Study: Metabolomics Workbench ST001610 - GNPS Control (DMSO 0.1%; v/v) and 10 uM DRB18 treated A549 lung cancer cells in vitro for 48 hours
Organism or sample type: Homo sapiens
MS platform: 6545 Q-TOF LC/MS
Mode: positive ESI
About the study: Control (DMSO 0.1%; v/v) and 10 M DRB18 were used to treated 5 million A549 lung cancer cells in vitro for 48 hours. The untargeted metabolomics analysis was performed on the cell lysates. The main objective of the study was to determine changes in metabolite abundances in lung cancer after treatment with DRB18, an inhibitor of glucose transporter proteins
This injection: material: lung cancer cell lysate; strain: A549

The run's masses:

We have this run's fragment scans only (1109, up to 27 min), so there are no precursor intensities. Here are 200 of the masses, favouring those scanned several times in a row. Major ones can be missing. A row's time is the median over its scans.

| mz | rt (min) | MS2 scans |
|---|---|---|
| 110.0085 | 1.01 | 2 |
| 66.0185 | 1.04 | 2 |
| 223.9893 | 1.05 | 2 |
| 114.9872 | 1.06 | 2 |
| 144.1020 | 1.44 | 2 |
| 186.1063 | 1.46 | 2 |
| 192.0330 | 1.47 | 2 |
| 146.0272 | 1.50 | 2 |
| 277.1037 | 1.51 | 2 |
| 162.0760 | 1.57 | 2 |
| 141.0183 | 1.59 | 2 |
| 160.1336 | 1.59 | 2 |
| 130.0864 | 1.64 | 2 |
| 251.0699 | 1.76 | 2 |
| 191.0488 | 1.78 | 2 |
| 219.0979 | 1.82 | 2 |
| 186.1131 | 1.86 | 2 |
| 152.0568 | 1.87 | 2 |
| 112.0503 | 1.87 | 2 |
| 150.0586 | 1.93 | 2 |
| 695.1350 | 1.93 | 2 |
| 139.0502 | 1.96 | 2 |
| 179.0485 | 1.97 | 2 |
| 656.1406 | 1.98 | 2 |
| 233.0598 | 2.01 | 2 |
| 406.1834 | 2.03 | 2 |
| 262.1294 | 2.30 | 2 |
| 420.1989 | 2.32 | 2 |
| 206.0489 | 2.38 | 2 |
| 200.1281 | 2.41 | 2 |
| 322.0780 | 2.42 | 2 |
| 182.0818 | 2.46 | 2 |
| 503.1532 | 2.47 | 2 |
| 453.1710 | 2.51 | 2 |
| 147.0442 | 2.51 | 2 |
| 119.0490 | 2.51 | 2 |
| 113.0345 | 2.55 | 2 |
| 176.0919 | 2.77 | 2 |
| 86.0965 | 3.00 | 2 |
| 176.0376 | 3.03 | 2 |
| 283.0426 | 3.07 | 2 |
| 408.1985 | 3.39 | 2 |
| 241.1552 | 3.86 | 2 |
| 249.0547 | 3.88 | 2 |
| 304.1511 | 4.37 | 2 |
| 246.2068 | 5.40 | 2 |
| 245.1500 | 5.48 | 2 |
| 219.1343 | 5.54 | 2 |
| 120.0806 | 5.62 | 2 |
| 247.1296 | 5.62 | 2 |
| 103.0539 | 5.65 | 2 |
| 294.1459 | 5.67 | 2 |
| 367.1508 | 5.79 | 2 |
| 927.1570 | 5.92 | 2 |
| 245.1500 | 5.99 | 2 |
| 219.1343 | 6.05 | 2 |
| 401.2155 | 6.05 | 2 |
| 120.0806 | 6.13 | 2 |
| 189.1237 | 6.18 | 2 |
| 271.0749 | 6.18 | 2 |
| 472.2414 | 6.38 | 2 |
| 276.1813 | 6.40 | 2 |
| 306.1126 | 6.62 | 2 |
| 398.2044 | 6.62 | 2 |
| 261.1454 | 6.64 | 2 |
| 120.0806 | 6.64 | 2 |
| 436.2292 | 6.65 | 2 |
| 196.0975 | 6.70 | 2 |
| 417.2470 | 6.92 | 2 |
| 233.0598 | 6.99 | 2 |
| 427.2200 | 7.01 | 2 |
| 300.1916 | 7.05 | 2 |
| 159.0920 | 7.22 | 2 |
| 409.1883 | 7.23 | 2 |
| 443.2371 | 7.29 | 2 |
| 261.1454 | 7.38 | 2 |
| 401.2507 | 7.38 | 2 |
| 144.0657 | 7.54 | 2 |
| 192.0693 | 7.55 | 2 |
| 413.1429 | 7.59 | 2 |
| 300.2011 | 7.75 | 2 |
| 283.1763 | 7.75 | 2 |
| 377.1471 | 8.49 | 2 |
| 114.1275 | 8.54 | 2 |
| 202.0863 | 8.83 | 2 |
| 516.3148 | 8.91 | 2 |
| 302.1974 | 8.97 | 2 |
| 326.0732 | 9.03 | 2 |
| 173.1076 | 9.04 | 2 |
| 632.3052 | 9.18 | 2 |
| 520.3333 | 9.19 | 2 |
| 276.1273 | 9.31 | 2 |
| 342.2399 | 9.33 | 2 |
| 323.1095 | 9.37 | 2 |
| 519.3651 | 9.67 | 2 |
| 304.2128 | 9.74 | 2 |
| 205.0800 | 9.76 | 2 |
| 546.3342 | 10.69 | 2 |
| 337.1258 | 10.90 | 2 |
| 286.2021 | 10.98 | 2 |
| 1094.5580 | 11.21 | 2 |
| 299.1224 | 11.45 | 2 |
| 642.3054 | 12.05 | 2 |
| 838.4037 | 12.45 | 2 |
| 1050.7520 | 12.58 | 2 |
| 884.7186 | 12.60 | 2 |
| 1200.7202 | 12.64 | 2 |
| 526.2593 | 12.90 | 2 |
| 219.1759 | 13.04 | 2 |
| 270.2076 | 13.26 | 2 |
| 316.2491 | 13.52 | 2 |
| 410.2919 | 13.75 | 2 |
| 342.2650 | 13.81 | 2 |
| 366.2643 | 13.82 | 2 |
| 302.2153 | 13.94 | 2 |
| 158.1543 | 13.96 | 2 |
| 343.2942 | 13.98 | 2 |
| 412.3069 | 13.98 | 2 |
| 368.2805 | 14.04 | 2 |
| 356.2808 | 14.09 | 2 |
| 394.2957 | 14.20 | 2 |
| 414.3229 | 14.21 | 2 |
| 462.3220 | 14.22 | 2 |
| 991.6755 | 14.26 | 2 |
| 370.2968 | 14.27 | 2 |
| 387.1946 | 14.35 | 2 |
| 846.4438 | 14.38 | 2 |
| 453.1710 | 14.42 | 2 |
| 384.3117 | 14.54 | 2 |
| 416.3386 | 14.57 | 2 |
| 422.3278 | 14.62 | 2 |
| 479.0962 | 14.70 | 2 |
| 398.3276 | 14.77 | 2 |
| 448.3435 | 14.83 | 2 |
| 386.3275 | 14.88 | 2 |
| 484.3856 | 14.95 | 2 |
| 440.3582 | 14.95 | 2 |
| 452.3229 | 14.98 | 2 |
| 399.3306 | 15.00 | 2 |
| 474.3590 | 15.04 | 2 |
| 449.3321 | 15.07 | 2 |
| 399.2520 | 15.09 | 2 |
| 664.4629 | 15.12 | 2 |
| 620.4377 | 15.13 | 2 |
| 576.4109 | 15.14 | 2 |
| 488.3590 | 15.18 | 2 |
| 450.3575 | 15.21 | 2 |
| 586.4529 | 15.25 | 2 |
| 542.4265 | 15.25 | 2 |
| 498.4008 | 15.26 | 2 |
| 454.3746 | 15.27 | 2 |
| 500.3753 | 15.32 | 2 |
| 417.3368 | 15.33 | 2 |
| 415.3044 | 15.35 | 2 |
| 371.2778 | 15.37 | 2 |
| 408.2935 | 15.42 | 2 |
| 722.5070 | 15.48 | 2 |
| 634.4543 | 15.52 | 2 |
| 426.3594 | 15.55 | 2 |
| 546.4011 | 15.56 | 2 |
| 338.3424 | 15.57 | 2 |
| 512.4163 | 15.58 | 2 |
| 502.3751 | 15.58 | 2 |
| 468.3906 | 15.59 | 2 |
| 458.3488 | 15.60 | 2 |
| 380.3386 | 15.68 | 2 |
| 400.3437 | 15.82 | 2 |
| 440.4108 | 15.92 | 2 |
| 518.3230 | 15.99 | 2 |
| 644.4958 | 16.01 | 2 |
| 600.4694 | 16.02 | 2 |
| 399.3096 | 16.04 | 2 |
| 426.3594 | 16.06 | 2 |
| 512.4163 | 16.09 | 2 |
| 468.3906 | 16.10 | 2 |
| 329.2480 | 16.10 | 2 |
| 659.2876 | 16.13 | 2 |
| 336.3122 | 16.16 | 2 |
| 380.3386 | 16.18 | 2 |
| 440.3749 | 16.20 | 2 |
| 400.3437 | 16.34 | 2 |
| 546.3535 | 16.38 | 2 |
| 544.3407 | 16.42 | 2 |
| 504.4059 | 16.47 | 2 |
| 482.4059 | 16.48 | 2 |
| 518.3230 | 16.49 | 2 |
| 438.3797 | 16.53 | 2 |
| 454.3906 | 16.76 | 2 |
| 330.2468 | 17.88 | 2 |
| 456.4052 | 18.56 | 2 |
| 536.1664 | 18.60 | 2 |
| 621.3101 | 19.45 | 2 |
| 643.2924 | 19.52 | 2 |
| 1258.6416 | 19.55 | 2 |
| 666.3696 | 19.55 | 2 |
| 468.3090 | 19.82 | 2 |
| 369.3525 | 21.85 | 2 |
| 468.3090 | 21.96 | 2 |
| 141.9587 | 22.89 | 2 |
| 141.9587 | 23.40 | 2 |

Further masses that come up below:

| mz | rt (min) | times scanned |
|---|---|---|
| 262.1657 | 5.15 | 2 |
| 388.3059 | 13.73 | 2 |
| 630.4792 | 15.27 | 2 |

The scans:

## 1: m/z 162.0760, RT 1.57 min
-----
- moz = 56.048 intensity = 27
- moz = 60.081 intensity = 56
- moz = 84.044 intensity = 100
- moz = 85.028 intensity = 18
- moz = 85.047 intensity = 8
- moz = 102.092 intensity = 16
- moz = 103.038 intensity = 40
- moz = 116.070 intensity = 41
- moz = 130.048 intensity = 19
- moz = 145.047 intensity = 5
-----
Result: Level 3: C6H11NO4 | [M+H]+ | Glutamic acid gamma methyl ester or isomer | OC(=O)C(N)CCC(=O)OC.
Annotated peaks:
- 116.070 C5H10NO2+ (CH2O2 lost)
- 103.038 C4H7O3+ (C2H5NO lost)
- 85.028 C4H5O2+ (C2H7NO2 lost)
- 84.044 C4H6NO+ (C2H6O3 lost)
- 56.048 C3H6N+

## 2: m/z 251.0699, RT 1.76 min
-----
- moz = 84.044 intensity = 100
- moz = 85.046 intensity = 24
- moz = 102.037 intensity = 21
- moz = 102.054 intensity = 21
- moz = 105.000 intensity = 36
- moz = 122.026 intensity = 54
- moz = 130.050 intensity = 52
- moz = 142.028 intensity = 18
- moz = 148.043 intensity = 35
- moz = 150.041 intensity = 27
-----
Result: Tentatively gamma-Glutamylcysteine, NC(CCC(=O)NC(CS)C(=O)O)C(=O)O (C8H14N2O5S, [M+H]+). Likely class: Carboxylic acids and derivatives.
Structure candidates for C8H14N2O5S [M+H]+, most likely first:
- gamma-Glutamylcysteine, NC(CCC(=O)NC(CS)C(=O)O)C(=O)O: 0.58
- glutamylcysteine, NC(CCC(=O)O)C(=O)NC(CS)C(=O)O: 0.09
- something else: 0.33
Annotated peaks:
- 148.043 C5H10NO2S+
- 130.050 C5H8NO3+
- 122.026 C3H8NO2S+
- 105.000 C3H5O2S+
- 102.054 C4H8NO2+
- 102.037 C4H8NS+
- 84.044 C4H6NO+

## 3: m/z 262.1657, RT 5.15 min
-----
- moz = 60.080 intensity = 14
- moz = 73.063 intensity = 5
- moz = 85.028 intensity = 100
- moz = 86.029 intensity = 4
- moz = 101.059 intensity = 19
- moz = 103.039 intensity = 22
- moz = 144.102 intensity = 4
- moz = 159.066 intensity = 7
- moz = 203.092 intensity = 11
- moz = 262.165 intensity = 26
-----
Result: Fragments are those of a acylcarnitine. Mass fits CAR 5:0;O, C12H23NO5, as [M+H]+. The places of the oxygens and of any double bond are not determined.
Annotated peaks:
- 262.165 precursor
- 203.092 C9H15O5+ (C3H9N lost)
- 159.066 C7H11O4+
- 144.102 C7H14NO2+
- 103.039 C4H7O3+
- 101.059 C5H9O2+
- 85.028 C4H5O2+
- 60.080 C3H10N+

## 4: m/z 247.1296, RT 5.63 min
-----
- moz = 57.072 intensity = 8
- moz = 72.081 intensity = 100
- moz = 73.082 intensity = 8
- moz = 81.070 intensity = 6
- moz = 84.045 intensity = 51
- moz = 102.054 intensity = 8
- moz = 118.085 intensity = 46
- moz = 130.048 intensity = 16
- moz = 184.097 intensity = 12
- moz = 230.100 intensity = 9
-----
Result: Tentatively gamma-glutamylvaline, CC(C)C(NC(=O)CCC(N)C(=O)O)C(=O)O (C10H18N2O5, [M+H]+). Likely class: Carboxylic acids and derivatives.
Structure candidates for C10H18N2O5 [M+H]+, most likely first:
- gamma-glutamylvaline, CC(C)C(NC(=O)CCC(N)C(=O)O)C(=O)O: 0.68
- 2-amino-5-[[(1S)-1-carboxybutyl]amino]-5-oxopentanoic acid, CCCC(NC(=O)CCC(N)C(=O)O)C(=O)O: 0.04
- something else: 0.28
Annotated peaks:
- 184.097 C9H14NO3+ (CH5NO2 lost)
- 118.085 C5H12NO2+
- 102.054 C4H8NO2+
- 84.045 C4H6NO+
- 81.070 C6H9+
- 72.081 C4H10N+

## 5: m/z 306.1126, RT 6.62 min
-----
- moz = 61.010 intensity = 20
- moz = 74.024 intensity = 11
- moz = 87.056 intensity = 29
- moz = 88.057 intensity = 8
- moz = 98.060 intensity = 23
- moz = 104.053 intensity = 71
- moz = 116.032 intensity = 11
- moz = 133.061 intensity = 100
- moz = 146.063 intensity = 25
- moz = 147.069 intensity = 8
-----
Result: [M+H]+ of C11H19N3O5S; a weak lead is N(alpha)-acetyl-methionyl-asparagine, CSCCC(NC(C)=O)C(=O)NC(CC(N)=O)C(=O)O or something close to it. Likely class: Carboxylic acids and derivatives.
Annotated peaks:
- 146.063 C6H12NOS+
- 133.061 C4H9N2O3+
- 104.053 C4H10NS+
- 98.060 C5H8NO+
- 87.056 C3H7N2O+
- 74.024 C2H4NO2+
- 61.010 C2H5S+

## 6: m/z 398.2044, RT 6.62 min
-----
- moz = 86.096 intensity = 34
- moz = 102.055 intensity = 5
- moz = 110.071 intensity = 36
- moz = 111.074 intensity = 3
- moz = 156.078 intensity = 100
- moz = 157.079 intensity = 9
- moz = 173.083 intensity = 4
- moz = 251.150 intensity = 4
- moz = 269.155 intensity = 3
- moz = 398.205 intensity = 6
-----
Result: [M+H]+ of C17H27N5O6; a weak lead is CC(C)CC(NC(=O)C(N)CCC(=O)O)C(=O)NC(Cc1cnc[nH]1)C(=O)O or something close to it.
Annotated peaks:
- 398.205 precursor
- 110.071 C5H8N3+
- 102.055 C4H8NO2+
- 86.096 C5H12N+

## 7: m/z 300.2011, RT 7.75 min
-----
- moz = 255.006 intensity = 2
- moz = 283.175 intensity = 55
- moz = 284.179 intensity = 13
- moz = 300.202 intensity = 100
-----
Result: [M+NH4]+ of C12H26O7, probably Hexaethylene glycol, OCCOCCOCCOCCOCCOCCO. This scan alone may not settle the call.
Structure candidates for C12H26O7 [M+NH4]+, most likely first:
- Hexaethylene glycol, OCCOCCOCCOCCOCCOCCO: 0.84
- something else: 0.16
Annotated peaks:
- 300.202 precursor
- 283.175 C12H27O7+ (NH3 lost)

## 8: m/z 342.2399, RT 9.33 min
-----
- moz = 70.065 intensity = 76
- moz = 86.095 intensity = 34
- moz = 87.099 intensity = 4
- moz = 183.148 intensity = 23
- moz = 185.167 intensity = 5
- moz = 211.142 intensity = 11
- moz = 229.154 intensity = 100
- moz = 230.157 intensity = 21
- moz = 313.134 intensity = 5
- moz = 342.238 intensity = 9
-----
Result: Neutral formula C17H31N3O4 ([M+H]+); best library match diprotin A, SMILES CC(CC)C(N)C(=O)N1CCCC1C(=O)NC(C(=O)O)C(C)CC. Regioisomers cannot be ruled out by MS2. Class: Organic acids and derivatives > Carboxylic acids and derivatives.
Annotated peaks:
- 342.238 precursor
- 229.154 C11H21N2O3+
- 183.148 C10H19N2O+
- 70.065 C4H8N+

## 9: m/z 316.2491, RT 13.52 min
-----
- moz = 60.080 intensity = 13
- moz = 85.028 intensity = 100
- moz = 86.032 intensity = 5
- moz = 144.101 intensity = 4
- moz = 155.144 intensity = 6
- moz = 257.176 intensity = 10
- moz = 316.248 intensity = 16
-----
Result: C17H33NO4, seen as [M+H]+: CAR 10:0. Class: acylcarnitine.
Annotated peaks:
- 316.248 precursor
- 257.176 C14H25O4+ (C3H9N lost)
- 155.144 C10H19O+
- 144.101 C7H14NO2+
- 85.028 C4H5O2+
- 60.080 C3H10N+

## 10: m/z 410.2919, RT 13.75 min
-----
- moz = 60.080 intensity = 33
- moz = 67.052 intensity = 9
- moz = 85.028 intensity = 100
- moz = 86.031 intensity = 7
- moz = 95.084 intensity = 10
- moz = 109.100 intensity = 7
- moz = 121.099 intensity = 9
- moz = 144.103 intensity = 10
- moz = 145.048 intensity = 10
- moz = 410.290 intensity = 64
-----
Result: CAR 16:3;O, C23H39NO5, [M+H]+; acylcarnitine by its class-specific fragments.
Annotated peaks:
- 410.290 precursor
- 109.100 C8H13+
- 95.084 C7H11+
- 85.028 C4H5O2+
- 60.080 C3H10N+

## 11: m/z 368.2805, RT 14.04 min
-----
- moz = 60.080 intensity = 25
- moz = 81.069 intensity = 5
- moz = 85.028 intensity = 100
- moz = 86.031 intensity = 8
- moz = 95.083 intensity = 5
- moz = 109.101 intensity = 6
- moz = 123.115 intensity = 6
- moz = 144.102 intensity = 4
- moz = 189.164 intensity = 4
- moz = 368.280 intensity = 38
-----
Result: Level 3: CAR 14:2 | C21H37NO4 | [M+H]+. Double-bond position and branching are not determined.
Annotated peaks:
- 368.280 precursor
- 189.164 C14H21+
- 144.102 C7H14NO2+
- 109.101 C8H13+
- 85.028 C4H5O2+
- 60.080 C3H10N+

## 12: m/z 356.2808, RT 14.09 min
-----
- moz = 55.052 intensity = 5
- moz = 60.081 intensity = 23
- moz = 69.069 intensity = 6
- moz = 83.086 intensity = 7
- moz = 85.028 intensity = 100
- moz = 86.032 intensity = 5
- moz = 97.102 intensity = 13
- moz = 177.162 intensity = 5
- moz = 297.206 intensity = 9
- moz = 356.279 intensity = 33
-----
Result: [M+H]+ of CAR 13:1, C20H37NO4 (rule-based lipid annotation). The chain is known only by its carbons and double bonds.
Annotated peaks:
- 356.279 precursor
- 297.206 C17H29O4+ (C3H9N lost)
- 97.102 C7H13+
- 85.028 C4H5O2+
- 83.086 C6H11+
- 60.081 C3H10N+

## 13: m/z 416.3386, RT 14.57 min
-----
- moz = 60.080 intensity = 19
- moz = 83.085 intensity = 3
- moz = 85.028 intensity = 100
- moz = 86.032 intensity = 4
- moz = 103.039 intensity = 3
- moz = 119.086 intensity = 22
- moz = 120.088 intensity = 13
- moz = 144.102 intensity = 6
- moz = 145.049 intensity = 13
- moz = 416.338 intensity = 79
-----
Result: Fragments are those of a acylcarnitine. Mass fits CAR 16:0;O, C23H45NO5, as [M+H]+.
Annotated peaks:
- 416.338 precursor
- 145.049 C6H9O4+
- 144.102 C7H14NO2+
- 119.086 C9H11+
- 85.028 C4H5O2+
- 60.080 C3H10N+

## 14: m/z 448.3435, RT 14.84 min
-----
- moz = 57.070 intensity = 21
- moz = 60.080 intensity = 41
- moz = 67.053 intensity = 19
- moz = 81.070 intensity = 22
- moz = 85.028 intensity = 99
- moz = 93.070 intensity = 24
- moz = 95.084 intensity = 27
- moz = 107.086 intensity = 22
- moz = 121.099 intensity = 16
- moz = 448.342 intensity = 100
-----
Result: C27H45NO4, [M+H]+: CAR 20:4 or an isomer (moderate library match). The chain is known only by its carbons and double bonds. (acylcarnitine).
Annotated peaks:
- 448.342 precursor
- 107.086 C8H11+
- 93.070 C7H9+
- 85.028 C4H5O2+
- 81.070 C6H9+
- 60.080 C3H10N+
- 57.070 C4H9+

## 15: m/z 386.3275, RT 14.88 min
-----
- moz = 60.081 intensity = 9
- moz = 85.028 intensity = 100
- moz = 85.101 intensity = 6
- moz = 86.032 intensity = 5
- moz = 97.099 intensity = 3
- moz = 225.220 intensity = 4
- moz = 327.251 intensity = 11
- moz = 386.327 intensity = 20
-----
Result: Fragments are those of a acylcarnitine. Mass fits CAR 15:0, C22H43NO4, as [M+H]+. Branching and the place of the chain on the backbone are not determined.
Annotated peaks:
- 386.327 precursor
- 327.251 C19H35O4+ (C3H9N lost)
- 85.101 C6H13+
- 85.028 C4H5O2+
- 60.081 C3H10N+

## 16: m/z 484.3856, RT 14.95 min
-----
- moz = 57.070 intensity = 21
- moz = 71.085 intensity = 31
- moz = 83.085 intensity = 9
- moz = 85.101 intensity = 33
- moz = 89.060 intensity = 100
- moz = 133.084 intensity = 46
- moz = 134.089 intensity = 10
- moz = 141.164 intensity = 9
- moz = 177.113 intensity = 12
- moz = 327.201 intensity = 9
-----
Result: [M+NH4]+ of C24H50O8; a weak lead is CCCCCCCCCCOCCOCCOCCOCCOCCOCCOCCO or something close to it. Likely class: Organooxygen compounds.
Annotated peaks:
- 327.201 C14H31O8+
- 177.113 C8H17O4+
- 141.164 C10H21+
- 89.060 C4H9O2+
- 85.101 C6H13+
- 83.085 C6H11+
- 71.085 C5H11+
- 57.070 C4H9+

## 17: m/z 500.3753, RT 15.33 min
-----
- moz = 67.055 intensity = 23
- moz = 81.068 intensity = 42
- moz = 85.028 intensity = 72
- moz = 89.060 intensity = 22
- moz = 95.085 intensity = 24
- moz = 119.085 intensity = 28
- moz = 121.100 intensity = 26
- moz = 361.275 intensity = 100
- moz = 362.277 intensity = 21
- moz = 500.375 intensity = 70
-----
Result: Tentatively the lipid CAR 24:6 (C31H50NO4, [M]+).
Annotated peaks:
- 500.375 precursor
- 361.275 C23H37O3+
- 121.100 C9H13+
- 119.085 C9H11+
- 95.085 C7H11+
- 85.028 C4H5O2+
- 67.055 C5H7+

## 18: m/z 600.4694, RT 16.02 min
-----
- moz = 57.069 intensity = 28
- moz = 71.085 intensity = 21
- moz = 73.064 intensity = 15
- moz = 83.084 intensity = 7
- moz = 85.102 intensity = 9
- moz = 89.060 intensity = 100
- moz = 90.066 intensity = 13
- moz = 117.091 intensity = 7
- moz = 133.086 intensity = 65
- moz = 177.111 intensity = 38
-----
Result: C30H62O10, [M+NH4]+: Polidocanol or an isomer (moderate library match). C(COCCOCCOCCOCCOCCCCCCCCCCCC)OCCOCCOCCOCCO Chain isomers are possible. Class: Organic oxygen compounds / Organooxygen compounds.
Annotated peaks:
- 177.111 C8H17O4+
- 133.086 C6H13O3+
- 117.091 C6H13O2+
- 89.060 C4H9O2+
- 85.102 C6H13+
- 73.064 C4H9O+
- 71.085 C5H11+
- 57.069 C4H9+

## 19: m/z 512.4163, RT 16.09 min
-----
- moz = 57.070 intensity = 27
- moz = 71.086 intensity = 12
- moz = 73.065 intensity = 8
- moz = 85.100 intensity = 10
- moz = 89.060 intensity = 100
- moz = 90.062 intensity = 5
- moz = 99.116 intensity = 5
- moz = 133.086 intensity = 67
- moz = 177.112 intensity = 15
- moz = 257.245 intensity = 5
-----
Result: [M+NH4]+ of C26H54O8; a weak lead is Dodecylheptaglycol, CCCCCCCCCCCCOCCOCCOCCOCCOCCOCCOCCO or something close to it. Likely class: Organooxygen compounds.
Annotated peaks:
- 177.112 C8H17O4+
- 133.086 C6H13O3+
- 99.116 C7H15+
- 89.060 C4H9O2+
- 85.100 C6H13+
- 73.065 C4H9O+
- 71.086 C5H11+
- 57.070 C4H9+

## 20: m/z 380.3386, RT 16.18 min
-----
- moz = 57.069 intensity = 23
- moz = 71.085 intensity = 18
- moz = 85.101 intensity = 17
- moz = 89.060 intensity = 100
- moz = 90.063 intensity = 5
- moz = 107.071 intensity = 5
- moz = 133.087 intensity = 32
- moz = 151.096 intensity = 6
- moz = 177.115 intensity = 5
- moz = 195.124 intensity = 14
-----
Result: [M+NH4]+ of C20H42O5; probably 3,6,9,12-Tetraoxatetracosan-1-ol, CCCCCCCCCCCCOCCOCCOCCOCCO or a near isomer. Likely class: Organooxygen compounds.
Annotated peaks:
- 195.124 C8H19O5+
- 151.096 C6H15O4+
- 85.101 C6H13+
- 71.085 C5H11+
- 57.069 C4H9+

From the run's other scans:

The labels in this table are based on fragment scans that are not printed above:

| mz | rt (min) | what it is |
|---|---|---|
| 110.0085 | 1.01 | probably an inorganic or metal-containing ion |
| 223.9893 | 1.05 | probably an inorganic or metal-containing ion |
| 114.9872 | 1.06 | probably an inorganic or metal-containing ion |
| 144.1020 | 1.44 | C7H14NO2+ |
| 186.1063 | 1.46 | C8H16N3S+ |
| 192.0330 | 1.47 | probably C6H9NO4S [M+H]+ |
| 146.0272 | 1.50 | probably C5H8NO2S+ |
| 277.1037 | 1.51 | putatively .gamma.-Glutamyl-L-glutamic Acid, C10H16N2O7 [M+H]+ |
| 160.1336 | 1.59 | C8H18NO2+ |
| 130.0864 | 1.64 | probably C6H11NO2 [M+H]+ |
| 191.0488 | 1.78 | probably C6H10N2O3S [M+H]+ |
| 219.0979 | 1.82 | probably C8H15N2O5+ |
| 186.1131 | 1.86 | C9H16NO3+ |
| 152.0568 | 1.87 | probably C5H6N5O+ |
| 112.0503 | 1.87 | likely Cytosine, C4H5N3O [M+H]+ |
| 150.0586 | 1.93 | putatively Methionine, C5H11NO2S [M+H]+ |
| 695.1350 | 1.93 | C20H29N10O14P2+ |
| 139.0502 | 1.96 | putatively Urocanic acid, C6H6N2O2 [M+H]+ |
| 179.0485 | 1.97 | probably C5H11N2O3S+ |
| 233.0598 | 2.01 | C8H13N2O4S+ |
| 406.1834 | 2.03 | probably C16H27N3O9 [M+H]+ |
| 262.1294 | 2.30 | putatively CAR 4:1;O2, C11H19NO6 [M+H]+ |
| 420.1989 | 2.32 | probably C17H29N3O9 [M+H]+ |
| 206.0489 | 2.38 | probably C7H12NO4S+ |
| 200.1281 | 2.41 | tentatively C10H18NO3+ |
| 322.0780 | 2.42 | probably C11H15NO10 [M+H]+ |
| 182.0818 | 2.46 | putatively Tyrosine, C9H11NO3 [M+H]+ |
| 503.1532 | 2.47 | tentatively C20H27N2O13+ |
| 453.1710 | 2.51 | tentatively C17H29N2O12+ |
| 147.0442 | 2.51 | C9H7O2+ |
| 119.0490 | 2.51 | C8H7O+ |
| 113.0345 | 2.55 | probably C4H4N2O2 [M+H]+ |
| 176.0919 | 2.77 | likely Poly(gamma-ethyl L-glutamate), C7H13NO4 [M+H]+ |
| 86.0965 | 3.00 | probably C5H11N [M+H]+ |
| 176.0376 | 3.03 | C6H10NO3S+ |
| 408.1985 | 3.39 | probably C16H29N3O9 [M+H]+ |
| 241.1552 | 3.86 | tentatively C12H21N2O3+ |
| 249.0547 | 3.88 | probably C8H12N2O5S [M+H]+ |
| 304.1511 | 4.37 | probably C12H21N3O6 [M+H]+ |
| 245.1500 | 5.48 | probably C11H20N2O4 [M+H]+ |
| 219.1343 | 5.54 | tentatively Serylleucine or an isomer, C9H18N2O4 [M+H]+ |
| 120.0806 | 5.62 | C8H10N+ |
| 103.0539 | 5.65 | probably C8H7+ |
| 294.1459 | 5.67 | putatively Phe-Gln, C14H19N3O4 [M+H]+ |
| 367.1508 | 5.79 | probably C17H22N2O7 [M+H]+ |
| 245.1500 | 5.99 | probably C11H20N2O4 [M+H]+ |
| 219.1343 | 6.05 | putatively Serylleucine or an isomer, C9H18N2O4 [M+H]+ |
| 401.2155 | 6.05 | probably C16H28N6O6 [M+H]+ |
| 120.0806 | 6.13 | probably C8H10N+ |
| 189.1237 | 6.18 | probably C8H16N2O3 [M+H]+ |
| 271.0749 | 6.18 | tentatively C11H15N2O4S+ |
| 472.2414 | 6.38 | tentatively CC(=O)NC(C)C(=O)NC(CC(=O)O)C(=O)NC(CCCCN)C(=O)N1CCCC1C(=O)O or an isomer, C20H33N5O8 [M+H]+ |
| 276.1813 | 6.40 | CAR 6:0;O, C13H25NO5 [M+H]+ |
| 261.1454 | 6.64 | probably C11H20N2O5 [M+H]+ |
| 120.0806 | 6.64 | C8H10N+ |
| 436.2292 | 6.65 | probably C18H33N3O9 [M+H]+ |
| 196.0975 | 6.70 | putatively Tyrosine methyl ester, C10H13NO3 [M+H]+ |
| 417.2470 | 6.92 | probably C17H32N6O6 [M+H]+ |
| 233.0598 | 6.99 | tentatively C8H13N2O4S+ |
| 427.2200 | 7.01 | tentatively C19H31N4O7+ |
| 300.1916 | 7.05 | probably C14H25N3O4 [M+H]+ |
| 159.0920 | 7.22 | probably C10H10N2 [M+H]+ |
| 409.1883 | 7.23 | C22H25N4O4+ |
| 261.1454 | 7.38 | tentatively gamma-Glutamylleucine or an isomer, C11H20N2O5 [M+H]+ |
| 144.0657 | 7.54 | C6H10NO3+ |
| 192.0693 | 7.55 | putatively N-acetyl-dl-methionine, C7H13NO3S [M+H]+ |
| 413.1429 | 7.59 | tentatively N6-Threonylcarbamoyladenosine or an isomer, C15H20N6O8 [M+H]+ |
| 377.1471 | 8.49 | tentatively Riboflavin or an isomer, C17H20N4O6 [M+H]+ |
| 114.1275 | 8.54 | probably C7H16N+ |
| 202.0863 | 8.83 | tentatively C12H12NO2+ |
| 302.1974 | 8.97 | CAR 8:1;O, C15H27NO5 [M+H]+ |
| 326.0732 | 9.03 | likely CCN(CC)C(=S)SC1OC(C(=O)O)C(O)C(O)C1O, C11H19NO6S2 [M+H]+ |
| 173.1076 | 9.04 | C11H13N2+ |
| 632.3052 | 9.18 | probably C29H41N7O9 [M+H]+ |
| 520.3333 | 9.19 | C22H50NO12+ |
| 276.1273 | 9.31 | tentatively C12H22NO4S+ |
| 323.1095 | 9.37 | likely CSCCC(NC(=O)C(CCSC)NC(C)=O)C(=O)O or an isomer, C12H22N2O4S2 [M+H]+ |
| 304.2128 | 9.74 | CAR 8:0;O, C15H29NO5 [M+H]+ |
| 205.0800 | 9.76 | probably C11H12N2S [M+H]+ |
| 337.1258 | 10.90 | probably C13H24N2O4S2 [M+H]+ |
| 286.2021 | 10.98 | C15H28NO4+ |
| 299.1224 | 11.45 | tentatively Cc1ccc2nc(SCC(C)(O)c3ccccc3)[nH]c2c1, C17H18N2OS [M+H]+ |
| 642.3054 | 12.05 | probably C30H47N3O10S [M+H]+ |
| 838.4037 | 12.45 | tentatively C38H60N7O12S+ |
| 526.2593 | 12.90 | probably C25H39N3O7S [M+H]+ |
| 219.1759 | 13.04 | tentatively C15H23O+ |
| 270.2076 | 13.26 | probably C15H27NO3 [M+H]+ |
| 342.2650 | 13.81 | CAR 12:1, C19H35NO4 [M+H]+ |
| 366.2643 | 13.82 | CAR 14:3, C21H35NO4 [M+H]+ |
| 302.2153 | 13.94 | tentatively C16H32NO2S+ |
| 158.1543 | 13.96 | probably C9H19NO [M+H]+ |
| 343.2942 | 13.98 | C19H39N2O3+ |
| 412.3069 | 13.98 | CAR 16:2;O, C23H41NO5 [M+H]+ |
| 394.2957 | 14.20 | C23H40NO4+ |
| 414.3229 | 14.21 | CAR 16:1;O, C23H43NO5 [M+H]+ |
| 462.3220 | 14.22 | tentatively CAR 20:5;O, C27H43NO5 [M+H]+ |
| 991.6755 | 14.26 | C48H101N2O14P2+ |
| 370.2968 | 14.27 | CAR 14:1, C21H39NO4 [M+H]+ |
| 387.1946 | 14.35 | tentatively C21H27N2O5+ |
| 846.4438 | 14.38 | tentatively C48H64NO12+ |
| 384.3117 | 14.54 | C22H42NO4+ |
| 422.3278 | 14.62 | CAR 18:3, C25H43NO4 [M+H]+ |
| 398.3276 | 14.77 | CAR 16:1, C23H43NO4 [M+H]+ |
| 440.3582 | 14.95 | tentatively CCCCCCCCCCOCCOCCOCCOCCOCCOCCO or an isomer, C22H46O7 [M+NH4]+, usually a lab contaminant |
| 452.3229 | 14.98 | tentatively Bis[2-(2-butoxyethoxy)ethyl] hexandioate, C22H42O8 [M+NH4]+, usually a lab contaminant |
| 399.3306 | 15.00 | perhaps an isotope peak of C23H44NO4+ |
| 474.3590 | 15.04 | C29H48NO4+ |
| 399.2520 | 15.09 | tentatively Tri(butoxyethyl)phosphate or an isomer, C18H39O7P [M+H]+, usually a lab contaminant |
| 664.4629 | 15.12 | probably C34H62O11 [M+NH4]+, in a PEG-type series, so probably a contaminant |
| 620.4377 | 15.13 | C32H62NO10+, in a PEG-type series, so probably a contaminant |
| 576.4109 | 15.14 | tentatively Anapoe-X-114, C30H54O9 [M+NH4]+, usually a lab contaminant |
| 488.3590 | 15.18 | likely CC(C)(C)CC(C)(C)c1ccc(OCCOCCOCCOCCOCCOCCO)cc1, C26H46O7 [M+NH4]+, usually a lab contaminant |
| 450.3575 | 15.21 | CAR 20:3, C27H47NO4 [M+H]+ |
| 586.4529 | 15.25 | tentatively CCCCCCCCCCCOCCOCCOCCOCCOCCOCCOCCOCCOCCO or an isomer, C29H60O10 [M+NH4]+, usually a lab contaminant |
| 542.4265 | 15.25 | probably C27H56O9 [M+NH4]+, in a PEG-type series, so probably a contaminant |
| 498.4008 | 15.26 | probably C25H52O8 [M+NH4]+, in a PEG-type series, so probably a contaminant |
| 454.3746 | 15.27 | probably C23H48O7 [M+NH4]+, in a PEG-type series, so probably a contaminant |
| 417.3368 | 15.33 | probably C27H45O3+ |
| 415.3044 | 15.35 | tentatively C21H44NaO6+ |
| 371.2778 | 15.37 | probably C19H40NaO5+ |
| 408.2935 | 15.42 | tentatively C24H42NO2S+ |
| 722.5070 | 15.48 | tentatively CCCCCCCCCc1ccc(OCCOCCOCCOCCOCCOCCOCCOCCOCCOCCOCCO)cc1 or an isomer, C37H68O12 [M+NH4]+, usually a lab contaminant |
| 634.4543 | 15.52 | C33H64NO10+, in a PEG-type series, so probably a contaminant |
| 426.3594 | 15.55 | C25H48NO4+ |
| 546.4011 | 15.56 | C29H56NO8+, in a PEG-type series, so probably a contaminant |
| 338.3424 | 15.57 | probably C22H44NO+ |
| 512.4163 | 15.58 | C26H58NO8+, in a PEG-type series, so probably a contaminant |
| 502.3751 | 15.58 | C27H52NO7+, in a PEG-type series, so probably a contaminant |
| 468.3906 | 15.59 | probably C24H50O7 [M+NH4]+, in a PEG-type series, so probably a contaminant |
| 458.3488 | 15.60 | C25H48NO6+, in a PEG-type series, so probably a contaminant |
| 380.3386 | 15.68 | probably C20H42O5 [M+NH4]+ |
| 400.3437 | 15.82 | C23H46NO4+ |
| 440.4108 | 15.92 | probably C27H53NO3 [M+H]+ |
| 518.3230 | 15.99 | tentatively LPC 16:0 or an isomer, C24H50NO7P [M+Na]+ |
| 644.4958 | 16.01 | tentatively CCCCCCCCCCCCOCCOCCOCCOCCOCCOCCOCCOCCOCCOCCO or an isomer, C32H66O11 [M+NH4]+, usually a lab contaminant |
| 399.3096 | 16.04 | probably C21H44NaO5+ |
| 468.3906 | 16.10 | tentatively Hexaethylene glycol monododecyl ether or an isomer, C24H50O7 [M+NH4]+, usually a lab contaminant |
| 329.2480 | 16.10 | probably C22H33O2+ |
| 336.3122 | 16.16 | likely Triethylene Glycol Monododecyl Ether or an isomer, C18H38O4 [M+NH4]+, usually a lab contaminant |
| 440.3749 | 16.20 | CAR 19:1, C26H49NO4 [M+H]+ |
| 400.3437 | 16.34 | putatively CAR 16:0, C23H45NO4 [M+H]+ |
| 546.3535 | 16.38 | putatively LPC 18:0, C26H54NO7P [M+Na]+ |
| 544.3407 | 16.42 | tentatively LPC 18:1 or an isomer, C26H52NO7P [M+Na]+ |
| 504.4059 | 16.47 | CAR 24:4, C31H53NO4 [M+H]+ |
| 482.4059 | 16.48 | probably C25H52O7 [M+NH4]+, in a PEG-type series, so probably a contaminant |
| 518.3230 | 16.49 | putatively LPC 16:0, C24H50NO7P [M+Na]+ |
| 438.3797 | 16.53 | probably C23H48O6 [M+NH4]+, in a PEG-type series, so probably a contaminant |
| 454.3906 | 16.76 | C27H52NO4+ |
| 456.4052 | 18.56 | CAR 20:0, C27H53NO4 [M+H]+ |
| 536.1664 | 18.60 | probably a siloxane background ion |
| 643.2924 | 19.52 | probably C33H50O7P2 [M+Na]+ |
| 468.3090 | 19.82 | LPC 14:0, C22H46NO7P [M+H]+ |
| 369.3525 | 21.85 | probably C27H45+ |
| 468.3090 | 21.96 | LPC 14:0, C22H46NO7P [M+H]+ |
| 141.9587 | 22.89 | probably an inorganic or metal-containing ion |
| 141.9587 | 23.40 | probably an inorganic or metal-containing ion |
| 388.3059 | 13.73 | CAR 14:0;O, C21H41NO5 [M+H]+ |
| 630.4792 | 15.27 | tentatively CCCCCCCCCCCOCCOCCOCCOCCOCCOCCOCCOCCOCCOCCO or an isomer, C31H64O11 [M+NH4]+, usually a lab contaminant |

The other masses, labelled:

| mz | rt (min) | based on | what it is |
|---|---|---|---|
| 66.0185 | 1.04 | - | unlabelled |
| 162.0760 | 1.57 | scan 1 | tentatively Glutamic acid gamma methyl ester or an isomer, C6H11NO4 [M+H]+ |
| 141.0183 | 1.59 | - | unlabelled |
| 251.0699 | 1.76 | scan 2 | tentatively gamma-Glutamylcysteine, C8H14N2O5S [M+H]+ |
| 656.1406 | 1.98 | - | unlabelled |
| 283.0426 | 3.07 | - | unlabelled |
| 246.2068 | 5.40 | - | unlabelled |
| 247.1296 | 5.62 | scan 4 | tentatively gamma-glutamylvaline, C10H18N2O5 [M+H]+ |
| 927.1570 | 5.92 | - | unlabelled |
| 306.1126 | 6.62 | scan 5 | tentatively N(alpha)-acetyl-methionyl-asparagine or an isomer, C11H19N3O5S [M+H]+ |
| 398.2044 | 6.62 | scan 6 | tentatively CC(C)CC(NC(=O)C(N)CCC(=O)O)C(=O)NC(Cc1cnc[nH]1)C(=O)O or an isomer, C17H27N5O6 [M+H]+ |
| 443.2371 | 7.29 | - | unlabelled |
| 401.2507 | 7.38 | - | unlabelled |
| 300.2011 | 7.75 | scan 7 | likely Hexaethylene glycol, C12H26O7 [M+NH4]+, usually a lab contaminant |
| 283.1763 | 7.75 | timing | probably [M+H]+ of the molecule that gives 300.2011 (likely Hexaethylene glycol), usually a lab contaminant |
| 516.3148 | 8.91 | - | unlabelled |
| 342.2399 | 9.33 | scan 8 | putatively diprotin A or an isomer, C17H31N3O4 [M+H]+ |
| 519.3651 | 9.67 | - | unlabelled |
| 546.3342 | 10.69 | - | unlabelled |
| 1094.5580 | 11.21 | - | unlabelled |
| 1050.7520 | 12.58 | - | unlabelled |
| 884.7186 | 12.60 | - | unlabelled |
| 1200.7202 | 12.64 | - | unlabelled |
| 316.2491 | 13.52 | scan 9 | putatively CAR 10:0, C17H33NO4 [M+H]+ |
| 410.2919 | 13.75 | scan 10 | CAR 16:3;O, C23H39NO5 [M+H]+ |
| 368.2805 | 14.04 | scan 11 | CAR 14:2, C21H37NO4 [M+H]+ |
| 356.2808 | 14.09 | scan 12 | CAR 13:1, C20H37NO4 [M+H]+ |
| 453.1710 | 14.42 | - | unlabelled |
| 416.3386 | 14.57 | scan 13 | CAR 16:0;O, C23H45NO5 [M+H]+ |
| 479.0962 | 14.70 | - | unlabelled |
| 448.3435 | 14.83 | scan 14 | tentatively CAR 20:4 or an isomer, C27H45NO4 [M+H]+ |
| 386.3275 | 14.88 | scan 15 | CAR 15:0, C22H43NO4 [M+H]+ |
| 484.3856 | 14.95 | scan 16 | tentatively CCCCCCCCCCOCCOCCOCCOCCOCCOCCOCCO or an isomer, C24H50O8 [M+NH4]+, usually a lab contaminant |
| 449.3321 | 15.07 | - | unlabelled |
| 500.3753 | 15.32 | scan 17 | tentatively CAR 24:6, C31H50NO4 [M]+ |
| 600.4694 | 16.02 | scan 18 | tentatively Polidocanol or an isomer, C30H62O10 [M+NH4]+, usually a lab contaminant |
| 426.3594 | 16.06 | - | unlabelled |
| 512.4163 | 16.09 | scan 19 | tentatively Dodecylheptaglycol or an isomer, C26H54O8 [M+NH4]+, usually a lab contaminant |
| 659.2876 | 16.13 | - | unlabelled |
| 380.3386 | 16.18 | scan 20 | likely 3,6,9,12-Tetraoxatetracosan-1-ol or an isomer, C20H42O5 [M+NH4]+, usually a lab contaminant |
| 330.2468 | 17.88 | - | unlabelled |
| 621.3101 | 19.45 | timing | probably [M+H]+ of the molecule that gives 643.2924 (C33H50O7P2) |
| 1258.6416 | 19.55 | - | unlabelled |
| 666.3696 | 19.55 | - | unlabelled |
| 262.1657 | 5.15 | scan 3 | CAR 5:0;O, C12H23NO5 [M+H]+ |

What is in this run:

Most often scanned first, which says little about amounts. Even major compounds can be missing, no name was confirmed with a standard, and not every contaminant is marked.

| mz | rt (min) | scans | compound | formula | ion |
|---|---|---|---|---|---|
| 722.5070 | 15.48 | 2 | tentatively CCCCCCCCCc1ccc(OCCOCCOCCOCCOCCOCCOCCOCCOCCOCCOCCO)cc1 or an isomer, usually a lab contaminant | C37H68O12 | [M+NH4]+ |
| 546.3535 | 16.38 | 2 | putatively LPC 18:0 | C26H54NO7P | [M+Na]+ |
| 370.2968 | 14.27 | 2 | CAR 14:1 | C21H39NO4 | [M+H]+ |
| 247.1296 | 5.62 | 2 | tentatively gamma-glutamylvaline | C10H18N2O5 | [M+H]+ |
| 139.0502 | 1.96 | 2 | putatively Urocanic acid | C6H6N2O2 | [M+H]+ |
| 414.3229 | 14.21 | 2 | CAR 16:1;O | C23H43NO5 | [M+H]+ |
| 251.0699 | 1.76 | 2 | tentatively gamma-Glutamylcysteine | C8H14N2O5S | [M+H]+ |
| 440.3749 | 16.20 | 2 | CAR 19:1 | C26H49NO4 | [M+H]+ |
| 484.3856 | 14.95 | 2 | tentatively CCCCCCCCCCOCCOCCOCCOCCOCCOCCOCCO or an isomer, usually a lab contaminant | C24H50O8 | [M+NH4]+ |
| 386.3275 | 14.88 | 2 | CAR 15:0 | C22H43NO4 | [M+H]+ |
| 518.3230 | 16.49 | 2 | putatively LPC 16:0 | C24H50NO7P | [M+Na]+ |
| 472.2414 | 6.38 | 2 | tentatively CC(=O)NC(C)C(=O)NC(CC(=O)O)C(=O)NC(CCCCN)C(=O)N1CCCC1C(=O)O or an isomer | C20H33N5O8 | [M+H]+ |
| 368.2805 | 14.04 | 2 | CAR 14:2 | C21H37NO4 | [M+H]+ |
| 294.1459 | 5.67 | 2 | putatively Phe-Gln | C14H19N3O4 | [M+H]+ |
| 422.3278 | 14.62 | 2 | CAR 18:3 | C25H43NO4 | [M+H]+ |
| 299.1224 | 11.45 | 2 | tentatively Cc1ccc2nc(SCC(C)(O)c3ccccc3)[nH]c2c1 | C17H18N2OS | [M+H]+ |
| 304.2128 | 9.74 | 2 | CAR 8:0;O | C15H29NO5 | [M+H]+ |
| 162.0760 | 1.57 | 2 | tentatively Glutamic acid gamma methyl ester or an isomer | C6H11NO4 | [M+H]+ |
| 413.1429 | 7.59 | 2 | tentatively N6-Threonylcarbamoyladenosine or an isomer | C15H20N6O8 | [M+H]+ |
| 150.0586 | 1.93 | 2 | putatively Methionine | C5H11NO2S | [M+H]+ |
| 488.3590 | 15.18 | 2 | likely CC(C)(C)CC(C)(C)c1ccc(OCCOCCOCCOCCOCCOCCO)cc1, usually a lab contaminant | C26H46O7 | [M+NH4]+ |
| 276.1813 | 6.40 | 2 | CAR 6:0;O | C13H25NO5 | [M+H]+ |
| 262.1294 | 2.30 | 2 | putatively CAR 4:1;O2 | C11H19NO6 | [M+H]+ |
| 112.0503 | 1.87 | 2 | likely Cytosine | C4H5N3O | [M+H]+ |
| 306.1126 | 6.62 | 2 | tentatively N(alpha)-acetyl-methionyl-asparagine or an isomer | C11H19N3O5S | [M+H]+ |
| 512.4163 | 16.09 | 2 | tentatively Dodecylheptaglycol or an isomer, usually a lab contaminant | C26H54O8 | [M+NH4]+ |
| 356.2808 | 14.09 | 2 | CAR 13:1 | C20H37NO4 | [M+H]+ |
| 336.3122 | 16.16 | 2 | likely Triethylene Glycol Monododecyl Ether or an isomer, usually a lab contaminant | C18H38O4 | [M+NH4]+ |
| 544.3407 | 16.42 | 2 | tentatively LPC 18:1 or an isomer | C26H52NO7P | [M+Na]+ |
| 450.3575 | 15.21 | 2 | CAR 20:3 | C27H47NO4 | [M+H]+ |
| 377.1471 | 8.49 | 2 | tentatively Riboflavin or an isomer | C17H20N4O6 | [M+H]+ |
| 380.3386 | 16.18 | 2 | likely 3,6,9,12-Tetraoxatetracosan-1-ol or an isomer, usually a lab contaminant | C20H42O5 | [M+NH4]+ |
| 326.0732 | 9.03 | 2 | likely CCN(CC)C(=S)SC1OC(C(=O)O)C(O)C(O)C1O | C11H19NO6S2 | [M+H]+ |
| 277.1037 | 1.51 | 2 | putatively .gamma.-Glutamyl-L-glutamic Acid | C10H16N2O7 | [M+H]+ |
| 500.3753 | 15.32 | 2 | tentatively CAR 24:6 | C31H50NO4 | [M]+ |
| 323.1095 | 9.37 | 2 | likely CSCCC(NC(=O)C(CCSC)NC(C)=O)C(=O)O or an isomer | C12H22N2O4S2 | [M+H]+ |
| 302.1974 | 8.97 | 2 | CAR 8:1;O | C15H27NO5 | [M+H]+ |
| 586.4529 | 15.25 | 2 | tentatively CCCCCCCCCCCOCCOCCOCCOCCOCCOCCOCCOCCOCCO or an isomer, usually a lab contaminant | C29H60O10 | [M+NH4]+ |
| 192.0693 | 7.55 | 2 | putatively N-acetyl-dl-methionine | C7H13NO3S | [M+H]+ |
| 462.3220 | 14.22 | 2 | tentatively CAR 20:5;O | C27H43NO5 | [M+H]+ |
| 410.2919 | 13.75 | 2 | CAR 16:3;O | C23H39NO5 | [M+H]+ |
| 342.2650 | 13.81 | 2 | CAR 12:1 | C19H35NO4 | [M+H]+ |
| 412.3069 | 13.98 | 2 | CAR 16:2;O | C23H41NO5 | [M+H]+ |
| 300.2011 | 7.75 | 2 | likely Hexaethylene glycol, usually a lab contaminant | C12H26O7 | [M+NH4]+ |
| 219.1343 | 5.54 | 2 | tentatively Serylleucine or an isomer | C9H18N2O4 | [M+H]+ |
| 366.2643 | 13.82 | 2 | CAR 14:3 | C21H35NO4 | [M+H]+ |
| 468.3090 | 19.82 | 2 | LPC 14:0 | C22H46NO7P | [M+H]+ |
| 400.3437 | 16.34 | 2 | putatively CAR 16:0 | C23H45NO4 | [M+H]+ |
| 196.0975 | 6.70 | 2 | putatively Tyrosine methyl ester | C10H13NO3 | [M+H]+ |
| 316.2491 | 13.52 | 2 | putatively CAR 10:0 | C17H33NO4 | [M+H]+ |
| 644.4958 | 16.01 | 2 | tentatively CCCCCCCCCCCCOCCOCCOCCOCCOCCOCCOCCOCCOCCOCCO or an isomer, usually a lab contaminant | C32H66O11 | [M+NH4]+ |
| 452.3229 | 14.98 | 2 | tentatively Bis[2-(2-butoxyethoxy)ethyl] hexandioate, usually a lab contaminant | C22H42O8 | [M+NH4]+ |
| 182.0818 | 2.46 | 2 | putatively Tyrosine | C9H11NO3 | [M+H]+ |
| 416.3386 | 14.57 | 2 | CAR 16:0;O | C23H45NO5 | [M+H]+ |
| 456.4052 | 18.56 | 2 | CAR 20:0 | C27H53NO4 | [M+H]+ |
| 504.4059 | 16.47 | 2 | CAR 24:4 | C31H53NO4 | [M+H]+ |
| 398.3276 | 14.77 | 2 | CAR 16:1 | C23H43NO4 | [M+H]+ |
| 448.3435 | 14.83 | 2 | tentatively CAR 20:4 or an isomer | C27H45NO4 | [M+H]+ |
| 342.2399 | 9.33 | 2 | putatively diprotin A or an isomer | C17H31N3O4 | [M+H]+ |
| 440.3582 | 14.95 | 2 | tentatively CCCCCCCCCCOCCOCCOCCOCCOCCOCCO or an isomer, usually a lab contaminant | C22H46O7 | [M+NH4]+ |
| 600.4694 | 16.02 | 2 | tentatively Polidocanol or an isomer, usually a lab contaminant | C30H62O10 | [M+NH4]+ |
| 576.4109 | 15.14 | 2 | tentatively Anapoe-X-114, usually a lab contaminant | C30H54O9 | [M+NH4]+ |
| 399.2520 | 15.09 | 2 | tentatively Tri(butoxyethyl)phosphate or an isomer, usually a lab contaminant | C18H39O7P | [M+H]+ |
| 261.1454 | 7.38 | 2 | tentatively gamma-Glutamylleucine or an isomer | C11H20N2O5 | [M+H]+ |
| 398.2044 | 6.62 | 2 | tentatively CC(C)CC(NC(=O)C(N)CCC(=O)O)C(=O)NC(Cc1cnc[nH]1)C(=O)O or an isomer | C17H27N5O6 | [M+H]+ |
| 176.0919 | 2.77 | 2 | likely Poly(gamma-ethyl L-glutamate) | C7H13NO4 | [M+H]+ |
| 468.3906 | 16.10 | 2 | tentatively Hexaethylene glycol monododecyl ether or an isomer, usually a lab contaminant | C24H50O7 | [M+NH4]+ |
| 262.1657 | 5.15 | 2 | CAR 5:0;O | C12H23NO5 | [M+H]+ |
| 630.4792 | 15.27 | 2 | tentatively CCCCCCCCCCCOCCOCCOCCOCCOCCOCCOCCOCCOCCOCCO or an isomer, usually a lab contaminant | C31H64O11 | [M+NH4]+ |
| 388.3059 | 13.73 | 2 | CAR 14:0;O | C21H41NO5 | [M+H]+ |